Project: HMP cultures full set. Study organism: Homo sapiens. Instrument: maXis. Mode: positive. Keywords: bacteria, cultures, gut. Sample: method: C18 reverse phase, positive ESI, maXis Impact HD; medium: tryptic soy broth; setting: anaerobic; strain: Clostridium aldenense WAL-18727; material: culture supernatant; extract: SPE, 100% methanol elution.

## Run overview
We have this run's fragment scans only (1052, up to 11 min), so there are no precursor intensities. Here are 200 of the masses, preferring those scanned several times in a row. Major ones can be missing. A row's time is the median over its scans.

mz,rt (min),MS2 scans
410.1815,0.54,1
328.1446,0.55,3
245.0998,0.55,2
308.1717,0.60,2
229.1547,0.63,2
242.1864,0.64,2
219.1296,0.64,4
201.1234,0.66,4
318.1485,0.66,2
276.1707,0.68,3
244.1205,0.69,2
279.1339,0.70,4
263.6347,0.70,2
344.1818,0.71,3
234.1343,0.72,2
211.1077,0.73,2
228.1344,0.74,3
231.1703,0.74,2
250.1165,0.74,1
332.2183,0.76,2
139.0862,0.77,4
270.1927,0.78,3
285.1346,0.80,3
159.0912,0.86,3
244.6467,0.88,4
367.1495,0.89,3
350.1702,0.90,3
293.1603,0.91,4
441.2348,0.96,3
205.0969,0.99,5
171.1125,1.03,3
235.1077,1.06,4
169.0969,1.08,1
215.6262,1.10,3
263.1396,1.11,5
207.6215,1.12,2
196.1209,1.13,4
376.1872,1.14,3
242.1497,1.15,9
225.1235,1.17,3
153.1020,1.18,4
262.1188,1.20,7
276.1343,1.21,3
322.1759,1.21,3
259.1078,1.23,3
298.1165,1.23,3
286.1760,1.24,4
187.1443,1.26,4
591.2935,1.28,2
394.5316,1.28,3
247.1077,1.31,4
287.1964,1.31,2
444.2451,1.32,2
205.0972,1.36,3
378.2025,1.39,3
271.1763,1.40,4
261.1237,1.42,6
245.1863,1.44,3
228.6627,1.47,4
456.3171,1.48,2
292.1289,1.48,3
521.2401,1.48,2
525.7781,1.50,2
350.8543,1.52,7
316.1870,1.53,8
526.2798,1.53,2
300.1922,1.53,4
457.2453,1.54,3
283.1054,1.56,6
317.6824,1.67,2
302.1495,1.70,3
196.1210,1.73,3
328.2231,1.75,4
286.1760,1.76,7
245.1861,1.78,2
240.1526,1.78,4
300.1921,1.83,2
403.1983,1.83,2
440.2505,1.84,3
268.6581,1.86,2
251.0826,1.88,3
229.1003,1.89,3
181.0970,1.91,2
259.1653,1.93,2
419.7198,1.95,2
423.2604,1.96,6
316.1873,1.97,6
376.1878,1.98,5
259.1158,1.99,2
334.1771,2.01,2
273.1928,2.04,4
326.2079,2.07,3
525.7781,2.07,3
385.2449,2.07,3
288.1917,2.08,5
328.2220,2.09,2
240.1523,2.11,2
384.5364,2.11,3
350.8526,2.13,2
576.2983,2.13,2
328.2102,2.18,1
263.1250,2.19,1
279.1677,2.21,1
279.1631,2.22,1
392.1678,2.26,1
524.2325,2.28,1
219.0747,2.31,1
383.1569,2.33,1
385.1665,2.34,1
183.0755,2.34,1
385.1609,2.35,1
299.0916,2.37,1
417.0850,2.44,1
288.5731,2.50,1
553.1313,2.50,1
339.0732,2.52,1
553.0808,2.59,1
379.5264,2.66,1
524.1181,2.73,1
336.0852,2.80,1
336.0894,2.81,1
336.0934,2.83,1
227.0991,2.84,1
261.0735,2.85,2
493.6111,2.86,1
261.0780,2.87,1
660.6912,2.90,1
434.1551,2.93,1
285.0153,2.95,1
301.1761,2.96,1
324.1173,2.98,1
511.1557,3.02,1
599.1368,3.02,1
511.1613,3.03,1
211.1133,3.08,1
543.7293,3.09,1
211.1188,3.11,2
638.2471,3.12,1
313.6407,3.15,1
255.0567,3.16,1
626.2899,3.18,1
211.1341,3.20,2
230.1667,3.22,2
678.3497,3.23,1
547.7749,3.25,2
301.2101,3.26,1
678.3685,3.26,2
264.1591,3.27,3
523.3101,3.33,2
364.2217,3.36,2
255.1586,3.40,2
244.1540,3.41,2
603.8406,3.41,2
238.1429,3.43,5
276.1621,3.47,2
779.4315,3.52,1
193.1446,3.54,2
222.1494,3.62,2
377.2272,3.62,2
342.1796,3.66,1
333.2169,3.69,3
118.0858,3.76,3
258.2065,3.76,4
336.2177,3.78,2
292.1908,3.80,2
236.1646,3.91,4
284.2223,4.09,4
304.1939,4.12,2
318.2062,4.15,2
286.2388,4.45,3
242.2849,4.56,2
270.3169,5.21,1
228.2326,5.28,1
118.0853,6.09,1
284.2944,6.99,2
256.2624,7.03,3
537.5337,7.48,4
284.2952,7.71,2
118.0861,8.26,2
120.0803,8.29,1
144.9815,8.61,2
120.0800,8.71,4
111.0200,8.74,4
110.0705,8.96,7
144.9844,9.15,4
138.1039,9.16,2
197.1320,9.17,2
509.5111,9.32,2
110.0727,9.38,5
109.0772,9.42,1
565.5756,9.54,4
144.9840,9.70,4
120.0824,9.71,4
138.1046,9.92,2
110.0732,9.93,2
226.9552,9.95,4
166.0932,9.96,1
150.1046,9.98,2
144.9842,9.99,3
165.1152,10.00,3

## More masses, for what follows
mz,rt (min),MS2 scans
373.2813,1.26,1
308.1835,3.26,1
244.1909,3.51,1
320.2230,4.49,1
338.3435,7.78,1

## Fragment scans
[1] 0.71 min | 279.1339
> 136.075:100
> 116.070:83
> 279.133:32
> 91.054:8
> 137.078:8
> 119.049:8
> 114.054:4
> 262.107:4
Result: Level 2: tyrosyl-proline | C14H18N2O4 | [M+H]+ | NC(Cc1ccc(O)cc1)C(=O)N1CCCC1C(=O)O. Compound class: Organic acids and derivatives / Carboxylic acids and derivatives.
Peaks:
91.054 C7H7+ benzyl/tropylium
114.054 C5H8NO2+ from *N1CCCC1C(=O)O
116.070 C5H10NO2+ from *N1CCCC1C(=O)O
119.049 C8H7O+
136.075 C8H10NO+ tyrosine immonium
262.107 C14H16NO4+
279.133 precursor

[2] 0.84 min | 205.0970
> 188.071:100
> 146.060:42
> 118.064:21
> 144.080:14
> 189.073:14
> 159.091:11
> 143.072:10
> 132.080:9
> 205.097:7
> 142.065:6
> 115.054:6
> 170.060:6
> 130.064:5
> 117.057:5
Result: Tryptophan, C11H12N2O2, [M+H]+, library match (level 2). SMILES NC(Cc1c[nH]c2ccccc12)C(=O)O Could also be O=C(O)CNCc1c[nH]c2ccccc12. Class: Organoheterocyclic compounds / Indoles and derivatives.
Peaks:
115.054 C9H7+
118.064 C8H8N+
130.064 C9H8N+
132.080 C9H10N+
142.065 C10H8N+
143.072 C10H9N+•
144.080 C10H10N+
146.060 C9H8NO+
159.091 C10H11N2+
170.060 C11H8NO+
188.071 C11H10NO2+
205.097 precursor

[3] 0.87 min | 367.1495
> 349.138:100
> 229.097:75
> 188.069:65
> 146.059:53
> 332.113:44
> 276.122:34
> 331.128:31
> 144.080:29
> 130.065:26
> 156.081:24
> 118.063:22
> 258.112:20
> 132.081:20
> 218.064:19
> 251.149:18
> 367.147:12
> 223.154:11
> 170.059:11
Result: Likely 1-beta-D-Glucopyranosyl-L-tryptophan, NC(Cc1cn(C2OC(CO)C(O)C(O)C2O)c2ccccc12)C(=O)O or a close isomer (C17H22N2O7, [M+H]+).
Peaks:
130.065 C9H8N+
132.081 C9H10N+
144.080 C10H10N+
146.059 C9H8NO+
156.081 C11H10N+
170.059 C11H8NO+
188.069 C11H10NO2+
218.064 C8H12NO6+
229.097 C13H13N2O2+
258.112 C15H16NO3+
276.122 C15H18NO4+
331.128 C17H19N2O5+
332.113 C17H18NO6+
349.138 C17H21N2O6+
367.147 precursor

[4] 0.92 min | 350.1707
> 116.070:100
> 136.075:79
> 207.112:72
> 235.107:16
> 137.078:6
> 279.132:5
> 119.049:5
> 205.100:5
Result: Tentatively Ala-Tyr-Pro, CC(N)C(=O)NC(Cc1ccc(O)cc1)C(=O)N1CCCC1C(=O)O or a related isomer (C17H23N3O5, [M+H]+). Likely class: Carboxylic acids and derivatives.
Chance of each structure for C17H23N3O5 [M+H]+:
Ala-Tyr-Pro, CC(N)C(=O)NC(Cc1ccc(O)cc1)C(=O)N1CCCC1C(=O)O: 27%
Tyr-Ala-Pro, CC(NC(=O)C(N)Cc1ccc(O)cc1)C(=O)N1CCCC1C(=O)O: 14%
none of these: 59%
Peaks:
116.070 C5H10NO2+
119.049 C8H7O+
136.075 C8H10NO+
205.100 C16H13+
207.112 C11H15N2O2+
235.107 C12H15N2O3+
279.132 C14H19N2O4+

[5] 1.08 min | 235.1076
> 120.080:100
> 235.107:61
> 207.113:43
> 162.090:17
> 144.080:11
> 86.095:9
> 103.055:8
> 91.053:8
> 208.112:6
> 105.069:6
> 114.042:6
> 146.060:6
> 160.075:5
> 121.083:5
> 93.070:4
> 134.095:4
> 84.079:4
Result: Likely CYCLO(-PHE-SER), O=C1NC(Cc2ccccc2)C(=O)NC1CO or a close isomer (C12H14N2O3, [M+H]+). Likely class: Carboxylic acids and derivatives.
Peaks:
91.053 C7H7+
93.070 C7H9+
105.069 C8H9+
120.080 C8H10N+
144.080 C10H10N+
146.060 C9H8NO+
160.075 C10H10NO+
162.090 C10H12NO+
207.113 C11H15N2O2+
235.107 precursor

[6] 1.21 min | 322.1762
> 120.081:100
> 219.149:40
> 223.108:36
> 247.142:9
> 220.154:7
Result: Likely Val-Phe-Gly, CC(C)C(N)C(=O)NC(Cc1ccccc1)C(=O)NCC(=O)O or a close isomer (C16H23N3O4, [M+H]+). Likely class: Polypeptides.
Peaks:
120.081 C8H10N+
219.149 C13H19N2O+
223.108 C11H15N2O3+
247.142 C14H19N2O2+

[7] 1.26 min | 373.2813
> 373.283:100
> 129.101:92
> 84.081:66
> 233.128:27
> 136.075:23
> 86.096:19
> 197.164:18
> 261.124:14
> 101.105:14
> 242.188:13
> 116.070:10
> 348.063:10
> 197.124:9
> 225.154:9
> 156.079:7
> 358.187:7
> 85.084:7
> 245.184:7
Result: Tentatively Leu-Lys-Leu, CC(C)CC(N)C(=O)NC(CCCCN)C(=O)NC(CC(C)C)C(=O)O or a related isomer (C18H36N4O4, [M+H]+).
Peaks:
84.081 C5H10N+
86.096 C5H12N+
116.070 C5H10NO2+
129.101 C6H13N2O+
136.075 C8H10NO+
197.124 C5H17N4O4+
197.164 C11H21N2O+
225.154 C7H21N4O4+
245.184 C12H25N2O3+
373.283 precursor

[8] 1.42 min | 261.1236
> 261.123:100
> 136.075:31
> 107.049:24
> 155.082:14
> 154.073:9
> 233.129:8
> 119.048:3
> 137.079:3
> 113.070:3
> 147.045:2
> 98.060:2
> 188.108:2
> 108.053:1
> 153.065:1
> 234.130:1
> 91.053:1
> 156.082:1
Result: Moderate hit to cyclo(tyrosyl-prolyl), O=C1C(Cc2ccc(O)cc2)N=C(O)C2CCCN12; C14H16N2O3 as [M+H]+. The formula is firmer than the structure. Compound class: Organic acids and derivatives / Carboxylic acids and derivatives.
Peaks:
91.053 C7H7+
98.060 C5H8NO+
107.049 C7H7O+
113.070 C5H9N2O+
119.048 C8H7O+
136.075 C8H10NO+
153.065 C7H9N2O2+
154.073 C7H10N2O2+•
155.082 C7H11N2O2+
188.108 C12H14NO+
233.129 C13H17N2O2+
261.123 precursor

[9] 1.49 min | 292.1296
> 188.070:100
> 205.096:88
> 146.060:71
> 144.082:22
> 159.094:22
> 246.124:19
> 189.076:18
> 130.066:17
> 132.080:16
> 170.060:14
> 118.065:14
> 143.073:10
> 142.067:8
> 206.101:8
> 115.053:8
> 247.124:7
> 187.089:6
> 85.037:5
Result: Likely NC(CO)C(=O)NC(Cc1c[nH]c2ccccc12)C(=O)O or a close isomer (C14H17N3O4, [M+H]+). Likely class: Carboxylic acids and derivatives.
Peaks:
115.053 C9H7+
118.065 C8H8N+
132.080 C9H10N+
144.082 C10H10N+
146.060 C9H8NO+
170.060 C11H8NO+
188.070 C11H10NO2+
205.096 C11H13N2O2+
246.124 C13H16N3O2+

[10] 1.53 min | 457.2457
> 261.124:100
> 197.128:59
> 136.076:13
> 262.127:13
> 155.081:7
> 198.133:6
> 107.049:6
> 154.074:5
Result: Tentatively Mabetailiamide, CC(C)C1NC(=O)C2CCCN2C(=O)C(Cc2ccc(O)cc2)NC(=O)C2CCCN2C1=O or a related isomer (C24H32N4O5, [M+H]+). Likely class: Carboxylic acids and derivatives.
Peaks:
107.049 C7H7O+
136.076 C8H10NO+
155.081 C7H11N2O2+
197.128 C10H17N2O2+
261.124 C14H17N2O3+

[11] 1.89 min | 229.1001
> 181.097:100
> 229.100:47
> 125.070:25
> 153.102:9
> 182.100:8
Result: Tentatively cyclo(methionylpropyl), CSCCC1NC(=O)C2CCCN2C1=O or a related isomer (C10H16N2O2S, [M+H]+).
Peaks:
125.070 C6H9N2O+
153.102 C8H13N2O+
181.097 C9H13N2O2+
229.100 precursor

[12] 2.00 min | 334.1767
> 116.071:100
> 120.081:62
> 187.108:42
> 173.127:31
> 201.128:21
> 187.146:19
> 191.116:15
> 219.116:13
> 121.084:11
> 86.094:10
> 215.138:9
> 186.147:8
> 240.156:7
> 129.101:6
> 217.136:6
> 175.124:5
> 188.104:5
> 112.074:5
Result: Tentatively Phe-Ala-Pro, CC(NC(=O)C(N)Cc1ccccc1)C(=O)N1CCCC1C(=O)O or a related isomer (C17H23N3O4, [M+H]+).
Peaks:
116.071 C5H10NO2+
120.081 C8H10N+
129.101 C6H13N2O+
173.127 C8H17N2O2+
175.124 C11H15N2+
187.108 C8H15N2O3+
191.116 C11H15N2O+
201.128 C14H17O+
215.138 C10H19N2O3+

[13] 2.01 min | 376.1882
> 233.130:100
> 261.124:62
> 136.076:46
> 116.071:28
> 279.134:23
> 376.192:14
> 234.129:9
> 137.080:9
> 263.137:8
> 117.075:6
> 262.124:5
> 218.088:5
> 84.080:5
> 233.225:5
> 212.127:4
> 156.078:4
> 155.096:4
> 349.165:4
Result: Likely Pro-Tyr-Pro, O=C(NC(Cc1ccc(O)cc1)C(=O)N1CCCC1C(=O)O)C1CCCN1 or a close isomer (C19H25N3O5, [M+H]+).
Peaks:
84.080 C5H10N+
116.071 C5H10NO2+
136.076 C8H10NO+
212.127 C11H18NO3+
233.130 C18H17+
261.124 C14H17N2O3+
263.137 C14H19N2O3+
279.134 C14H19N2O4+

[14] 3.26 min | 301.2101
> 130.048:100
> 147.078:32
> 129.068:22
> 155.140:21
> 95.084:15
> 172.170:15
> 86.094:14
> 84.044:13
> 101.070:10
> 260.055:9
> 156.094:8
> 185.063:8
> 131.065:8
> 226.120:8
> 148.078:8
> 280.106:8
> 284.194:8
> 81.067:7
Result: Likely Gln-C10:0, CCCCCCCCCC(=O)NC(CCC(N)=O)C(=O)O or a close isomer (C15H28N2O4, [M+H]+). Likely class: Carboxylic acids and derivatives.
Chance of each structure for C15H28N2O4 [M+H]+:
Gln-C10:0, CCCCCCCCCC(=O)NC(CCC(N)=O)C(=O)O: 31%
none of these: 69%
Peaks:
84.044 C4H6NO+
95.084 C7H11+
101.070 C4H9N2O+
130.048 C5H8NO3+
172.170 C10H22NO+

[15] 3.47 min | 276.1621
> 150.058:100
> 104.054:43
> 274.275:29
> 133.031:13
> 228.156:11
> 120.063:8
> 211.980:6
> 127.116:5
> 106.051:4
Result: Likely Met-C8:0, CCCCCCCC(=O)NC(CCSC)C(=O)O or a close isomer (C13H25NO3S, [M+H]+). This scan alone may not settle the call.
Chance of each structure for C13H25NO3S [M+H]+:
Met-C8:0, CCCCCCCC(=O)NC(CCSC)C(=O)O: 35%
none of these: 65%
Peaks:
106.051 C3H8NO3+
133.031 C5H9O2S+
150.058 C5H12NO2S+

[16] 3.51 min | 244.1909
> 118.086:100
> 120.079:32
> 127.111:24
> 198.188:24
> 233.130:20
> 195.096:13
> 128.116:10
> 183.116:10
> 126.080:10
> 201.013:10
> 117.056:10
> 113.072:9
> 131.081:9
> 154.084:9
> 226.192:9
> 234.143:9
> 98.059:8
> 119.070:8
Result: Tentatively Val-C8:0, CCCCCCCC(=O)NC(C(=O)O)C(C)C (C13H25NO3, [M+H]+).
Chance of each structure for C13H25NO3 [M+H]+:
Val-C8:0, CCCCCCCC(=O)NC(C(=O)O)C(C)C: 54%
2-(octanoylamino)pentanoic acid, CCCCCCCC(=O)NC(CCC)C(=O)O: 4%
none of these: 42%
Peaks:
98.059 C5H8NO+
118.086 C5H12NO2+
119.070 C5H11O3+
127.111 C8H15O+

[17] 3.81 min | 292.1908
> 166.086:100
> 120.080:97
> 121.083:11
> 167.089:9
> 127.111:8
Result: Level 2: Phe-C8:0 | C17H25NO3 | [M+H]+ | CCCCCCCC(=O)NC(Cc1ccccc1)C(=O)O.
Peaks:
120.080 C8H10N+ phenylalanine immonium
127.111 C8H15O+ from *C(=O)CCCCCCC
166.086 C9H12NO2+ from *NC(Cc1ccccc1)C(=O)O

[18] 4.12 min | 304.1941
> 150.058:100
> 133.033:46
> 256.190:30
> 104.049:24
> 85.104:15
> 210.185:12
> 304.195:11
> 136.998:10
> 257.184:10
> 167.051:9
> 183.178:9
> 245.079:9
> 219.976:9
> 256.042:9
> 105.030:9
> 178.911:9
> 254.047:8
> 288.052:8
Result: Likely 2-(decanoylamino)-4-methylsulfanylbutanoic acid, CCCCCCCCCC(=O)NC(CCSC)C(=O)O or a close isomer (C15H29NO3S, [M+H]+). Likely class: Carboxylic acids and derivatives.
Chance of each structure for C15H29NO3S [M+H]+:
2-(decanoylamino)-4-methylsulfanylbutanoic acid, CCCCCCCCCC(=O)NC(CCSC)C(=O)O: 43%
none of these: 57%
Peaks:
104.049 C7H6N+
133.033 C5H9O2S+
150.058 C5H12NO2S+
210.185 C13H24NO+
256.190 C14H26NO3+
304.195 precursor

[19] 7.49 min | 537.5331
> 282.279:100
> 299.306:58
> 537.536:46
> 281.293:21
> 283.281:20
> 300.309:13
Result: Tentatively N-[2-(hexadecanoylamino)ethyl]hexadecanamide, CCCCCCCCCCCCCCCC(=O)NCCNC(=O)CCCCCCCCCCCCCCC or a related isomer (C34H68N2O2, [M+H]+). Likely class: Fatty Acyls.
Peaks:
281.293 C18H37N2+
282.279 C18H36NO+
299.306 C18H39N2O+
537.536 precursor

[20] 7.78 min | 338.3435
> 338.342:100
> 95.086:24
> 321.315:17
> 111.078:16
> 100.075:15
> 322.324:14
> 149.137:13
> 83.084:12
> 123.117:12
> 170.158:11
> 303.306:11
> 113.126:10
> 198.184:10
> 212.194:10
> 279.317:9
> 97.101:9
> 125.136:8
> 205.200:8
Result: A weak lead: FA 22:1 amide, C22H43NO, [M+H]+.

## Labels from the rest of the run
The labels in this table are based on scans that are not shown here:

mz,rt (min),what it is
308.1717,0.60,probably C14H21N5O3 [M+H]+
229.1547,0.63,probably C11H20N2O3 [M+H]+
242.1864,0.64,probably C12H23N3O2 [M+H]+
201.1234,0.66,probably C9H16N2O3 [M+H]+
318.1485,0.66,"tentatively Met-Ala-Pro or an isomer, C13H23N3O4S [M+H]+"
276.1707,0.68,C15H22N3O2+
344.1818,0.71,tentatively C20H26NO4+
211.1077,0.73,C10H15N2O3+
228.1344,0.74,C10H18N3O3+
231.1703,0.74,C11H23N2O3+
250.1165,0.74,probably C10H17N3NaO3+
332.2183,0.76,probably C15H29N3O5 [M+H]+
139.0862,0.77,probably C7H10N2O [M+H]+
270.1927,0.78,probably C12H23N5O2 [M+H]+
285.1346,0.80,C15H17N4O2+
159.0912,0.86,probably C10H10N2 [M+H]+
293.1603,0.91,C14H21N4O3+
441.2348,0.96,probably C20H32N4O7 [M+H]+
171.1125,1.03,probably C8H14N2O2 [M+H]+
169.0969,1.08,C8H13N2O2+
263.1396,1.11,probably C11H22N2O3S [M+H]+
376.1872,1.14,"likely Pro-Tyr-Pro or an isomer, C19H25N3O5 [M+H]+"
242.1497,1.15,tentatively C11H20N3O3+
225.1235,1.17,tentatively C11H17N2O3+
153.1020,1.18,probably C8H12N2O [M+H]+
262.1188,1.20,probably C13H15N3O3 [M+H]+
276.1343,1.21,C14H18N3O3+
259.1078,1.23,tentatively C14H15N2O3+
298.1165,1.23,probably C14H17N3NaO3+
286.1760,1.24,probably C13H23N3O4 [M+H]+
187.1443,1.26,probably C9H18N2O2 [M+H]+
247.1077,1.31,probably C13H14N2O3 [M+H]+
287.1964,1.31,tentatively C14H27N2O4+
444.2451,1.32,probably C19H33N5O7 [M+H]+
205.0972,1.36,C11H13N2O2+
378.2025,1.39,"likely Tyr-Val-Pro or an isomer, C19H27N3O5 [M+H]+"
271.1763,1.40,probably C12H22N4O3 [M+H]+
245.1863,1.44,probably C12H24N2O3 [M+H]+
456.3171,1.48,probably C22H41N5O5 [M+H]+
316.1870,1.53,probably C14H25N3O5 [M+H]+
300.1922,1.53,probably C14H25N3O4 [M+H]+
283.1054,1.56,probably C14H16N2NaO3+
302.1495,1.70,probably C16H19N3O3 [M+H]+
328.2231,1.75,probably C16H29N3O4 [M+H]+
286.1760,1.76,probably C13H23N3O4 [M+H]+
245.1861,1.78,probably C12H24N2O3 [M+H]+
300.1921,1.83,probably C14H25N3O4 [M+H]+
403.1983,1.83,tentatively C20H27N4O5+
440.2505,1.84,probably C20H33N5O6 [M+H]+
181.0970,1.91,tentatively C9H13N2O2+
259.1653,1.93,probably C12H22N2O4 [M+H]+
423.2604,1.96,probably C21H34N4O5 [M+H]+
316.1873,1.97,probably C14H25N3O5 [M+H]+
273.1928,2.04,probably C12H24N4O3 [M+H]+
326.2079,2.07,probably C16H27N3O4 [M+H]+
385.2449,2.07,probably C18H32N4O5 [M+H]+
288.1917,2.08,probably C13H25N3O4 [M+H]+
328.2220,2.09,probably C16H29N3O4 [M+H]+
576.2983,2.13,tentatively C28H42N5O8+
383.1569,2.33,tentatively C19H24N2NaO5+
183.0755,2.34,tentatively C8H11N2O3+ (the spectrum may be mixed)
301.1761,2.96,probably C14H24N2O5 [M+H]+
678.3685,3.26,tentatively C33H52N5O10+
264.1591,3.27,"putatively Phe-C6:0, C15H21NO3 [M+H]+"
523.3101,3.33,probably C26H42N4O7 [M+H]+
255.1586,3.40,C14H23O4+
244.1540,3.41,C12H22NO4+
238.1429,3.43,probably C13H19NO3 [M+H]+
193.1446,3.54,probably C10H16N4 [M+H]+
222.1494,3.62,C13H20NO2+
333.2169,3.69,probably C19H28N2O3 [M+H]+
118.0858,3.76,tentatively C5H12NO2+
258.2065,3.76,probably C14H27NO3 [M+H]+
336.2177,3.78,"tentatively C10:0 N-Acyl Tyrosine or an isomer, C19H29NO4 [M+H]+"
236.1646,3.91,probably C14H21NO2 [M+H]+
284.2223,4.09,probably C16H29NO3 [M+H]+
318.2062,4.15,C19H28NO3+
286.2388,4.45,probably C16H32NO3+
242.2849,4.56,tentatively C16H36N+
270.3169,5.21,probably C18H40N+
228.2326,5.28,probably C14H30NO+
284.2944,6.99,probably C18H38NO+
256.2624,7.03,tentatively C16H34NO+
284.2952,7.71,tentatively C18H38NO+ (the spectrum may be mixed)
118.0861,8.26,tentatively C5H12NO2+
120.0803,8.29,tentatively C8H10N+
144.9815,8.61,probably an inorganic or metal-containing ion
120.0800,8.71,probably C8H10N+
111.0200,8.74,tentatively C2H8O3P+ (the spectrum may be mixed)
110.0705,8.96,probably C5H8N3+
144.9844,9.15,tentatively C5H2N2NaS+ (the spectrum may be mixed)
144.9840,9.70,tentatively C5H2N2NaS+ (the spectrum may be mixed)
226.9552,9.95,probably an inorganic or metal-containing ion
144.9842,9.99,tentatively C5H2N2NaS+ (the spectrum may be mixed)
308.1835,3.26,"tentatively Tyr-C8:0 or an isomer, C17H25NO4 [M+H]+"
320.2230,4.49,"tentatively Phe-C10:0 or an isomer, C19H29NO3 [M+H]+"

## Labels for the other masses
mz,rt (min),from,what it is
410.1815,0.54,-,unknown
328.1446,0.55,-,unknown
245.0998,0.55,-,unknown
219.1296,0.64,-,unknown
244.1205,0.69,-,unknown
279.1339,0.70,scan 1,"putatively tyrosyl-proline, C14H18N2O4 [M+H]+"
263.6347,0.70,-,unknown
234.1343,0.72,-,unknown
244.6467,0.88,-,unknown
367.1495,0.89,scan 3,"likely 1-beta-D-Glucopyranosyl-L-tryptophan or an isomer, C17H22N2O7 [M+H]+"
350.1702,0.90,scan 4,"tentatively Ala-Tyr-Pro or an isomer, C17H23N3O5 [M+H]+"
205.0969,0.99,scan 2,"putatively Tryptophan or an isomer, C11H12N2O2 [M+H]+"
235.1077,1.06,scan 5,"likely CYCLO(-PHE-SER) or an isomer, C12H14N2O3 [M+H]+"
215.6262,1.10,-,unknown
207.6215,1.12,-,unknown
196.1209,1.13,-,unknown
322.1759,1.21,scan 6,"likely Val-Phe-Gly or an isomer, C16H23N3O4 [M+H]+"
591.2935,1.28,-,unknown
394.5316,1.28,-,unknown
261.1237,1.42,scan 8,"tentatively cyclo(tyrosyl-prolyl) or an isomer, C14H16N2O3 [M+H]+"
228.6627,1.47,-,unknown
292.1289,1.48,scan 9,"likely NC(CO)C(=O)NC(Cc1c[nH]c2ccccc12)C(=O)O or an isomer, C14H17N3O4 [M+H]+"
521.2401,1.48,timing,probably [2M+H]+ of the molecule that gives 261.1237 (tentatively cyclo(tyrosyl-prolyl) or an isomer)
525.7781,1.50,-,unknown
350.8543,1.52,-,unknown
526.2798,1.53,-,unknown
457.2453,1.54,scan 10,"tentatively Mabetailiamide or an isomer, C24H32N4O5 [M+H]+"
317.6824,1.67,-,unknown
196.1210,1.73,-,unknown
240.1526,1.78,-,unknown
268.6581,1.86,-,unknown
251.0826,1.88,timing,probably [M+Na]+ of the molecule that gives 229.1003 (tentatively cyclo(methionylpropyl) or an isomer)
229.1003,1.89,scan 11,"tentatively cyclo(methionylpropyl) or an isomer, C10H16N2O2S [M+H]+"
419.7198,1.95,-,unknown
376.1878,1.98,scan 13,"likely Pro-Tyr-Pro or an isomer, C19H25N3O5 [M+H]+"
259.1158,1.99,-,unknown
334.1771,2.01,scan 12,"tentatively Phe-Ala-Pro or an isomer, C17H23N3O4 [M+H]+"
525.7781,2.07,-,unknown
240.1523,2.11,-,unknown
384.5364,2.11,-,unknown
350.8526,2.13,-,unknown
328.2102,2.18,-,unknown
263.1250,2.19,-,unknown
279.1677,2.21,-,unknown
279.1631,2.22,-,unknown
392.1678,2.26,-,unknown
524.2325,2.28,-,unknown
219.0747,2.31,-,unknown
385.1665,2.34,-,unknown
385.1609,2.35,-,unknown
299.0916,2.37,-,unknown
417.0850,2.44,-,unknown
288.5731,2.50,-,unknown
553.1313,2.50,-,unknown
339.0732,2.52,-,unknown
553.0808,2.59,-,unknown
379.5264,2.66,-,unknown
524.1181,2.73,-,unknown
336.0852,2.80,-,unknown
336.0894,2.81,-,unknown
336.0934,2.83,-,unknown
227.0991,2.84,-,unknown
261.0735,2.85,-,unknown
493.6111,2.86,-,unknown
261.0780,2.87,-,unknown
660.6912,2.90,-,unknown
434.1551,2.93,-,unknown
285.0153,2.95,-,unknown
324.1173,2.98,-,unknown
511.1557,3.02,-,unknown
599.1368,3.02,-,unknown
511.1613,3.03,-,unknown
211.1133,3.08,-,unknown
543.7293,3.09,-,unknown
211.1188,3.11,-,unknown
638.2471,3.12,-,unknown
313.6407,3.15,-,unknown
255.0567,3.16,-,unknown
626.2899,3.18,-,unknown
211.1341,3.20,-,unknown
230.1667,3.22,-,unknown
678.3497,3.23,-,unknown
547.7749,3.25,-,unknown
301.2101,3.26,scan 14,"likely Gln-C10:0 or an isomer, C15H28N2O4 [M+H]+"
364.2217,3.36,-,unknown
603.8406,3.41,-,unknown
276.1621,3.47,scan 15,"likely Met-C8:0 or an isomer, C13H25NO3S [M+H]+"
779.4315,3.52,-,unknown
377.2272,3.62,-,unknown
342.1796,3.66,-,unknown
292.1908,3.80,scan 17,"putatively Phe-C8:0, C17H25NO3 [M+H]+"
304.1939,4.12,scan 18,"likely 2-(decanoylamino)-4-methylsulfanylbutanoic acid or an isomer, C15H29NO3S [M+H]+"
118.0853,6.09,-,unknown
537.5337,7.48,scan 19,"tentatively N-[2-(hexadecanoylamino)ethyl]hexadecanamide or an isomer, C34H68N2O2 [M+H]+, usually a lab contaminant"
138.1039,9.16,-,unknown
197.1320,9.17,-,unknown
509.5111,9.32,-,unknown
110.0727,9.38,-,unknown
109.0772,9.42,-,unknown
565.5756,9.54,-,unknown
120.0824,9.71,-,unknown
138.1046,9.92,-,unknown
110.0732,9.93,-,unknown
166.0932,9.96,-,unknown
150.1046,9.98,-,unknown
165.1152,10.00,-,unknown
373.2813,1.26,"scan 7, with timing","tentatively Leu-Lys-Leu or an isomer, C18H36N4O4 [M+H]+, though it may just be [2M+H]+ of the molecule that gives 187.1443 (C9H18N2O2)"
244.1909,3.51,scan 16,"tentatively Val-C8:0, C13H25NO3 [M+H]+"
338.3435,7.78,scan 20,"tentatively FA 22:1 amide, C22H43NO [M+H]+, usually a lab contaminant"

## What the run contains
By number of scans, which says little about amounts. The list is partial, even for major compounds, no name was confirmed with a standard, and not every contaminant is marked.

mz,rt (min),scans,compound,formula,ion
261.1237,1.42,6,tentatively cyclo(tyrosyl-prolyl) or an isomer,C14H16N2O3,[M+H]+
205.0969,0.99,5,putatively Tryptophan or an isomer,C11H12N2O2,[M+H]+
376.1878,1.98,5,likely Pro-Tyr-Pro or an isomer,C19H25N3O5,[M+H]+
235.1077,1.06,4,likely CYCLO(-PHE-SER) or an isomer,C12H14N2O3,[M+H]+
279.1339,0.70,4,putatively tyrosyl-proline,C14H18N2O4,[M+H]+
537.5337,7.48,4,"tentatively N-[2-(hexadecanoylamino)ethyl]hexadecanamide or an isomer, usually a lab contaminant",C34H68N2O2,[M+H]+
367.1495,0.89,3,likely 1-beta-D-Glucopyranosyl-L-tryptophan or an isomer,C17H22N2O7,[M+H]+
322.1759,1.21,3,likely Val-Phe-Gly or an isomer,C16H23N3O4,[M+H]+
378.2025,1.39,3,likely Tyr-Val-Pro or an isomer,C19H27N3O5,[M+H]+
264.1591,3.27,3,putatively Phe-C6:0,C15H21NO3,[M+H]+
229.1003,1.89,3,tentatively cyclo(methionylpropyl) or an isomer,C10H16N2O2S,[M+H]+
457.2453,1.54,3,tentatively Mabetailiamide or an isomer,C24H32N4O5,[M+H]+
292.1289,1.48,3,likely NC(CO)C(=O)NC(Cc1c[nH]c2ccccc12)C(=O)O or an isomer,C14H17N3O4,[M+H]+
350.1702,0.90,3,tentatively Ala-Tyr-Pro or an isomer,C17H23N3O5,[M+H]+
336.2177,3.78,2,tentatively C10:0 N-Acyl Tyrosine or an isomer,C19H29NO4,[M+H]+
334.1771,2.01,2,tentatively Phe-Ala-Pro or an isomer,C17H23N3O4,[M+H]+
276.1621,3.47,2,likely Met-C8:0 or an isomer,C13H25NO3S,[M+H]+
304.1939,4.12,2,likely 2-(decanoylamino)-4-methylsulfanylbutanoic acid or an isomer,C15H29NO3S,[M+H]+
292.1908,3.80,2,putatively Phe-C8:0,C17H25NO3,[M+H]+
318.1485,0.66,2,tentatively Met-Ala-Pro or an isomer,C13H23N3O4S,[M+H]+
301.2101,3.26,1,likely Gln-C10:0 or an isomer,C15H28N2O4,[M+H]+
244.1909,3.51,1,tentatively Val-C8:0,C13H25NO3,[M+H]+
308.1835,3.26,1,tentatively Tyr-C8:0 or an isomer,C17H25NO4,[M+H]+
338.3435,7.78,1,"tentatively FA 22:1 amide, usually a lab contaminant",C22H43NO,[M+H]+
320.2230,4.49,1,tentatively Phe-C10:0 or an isomer,C19H29NO3,[M+H]+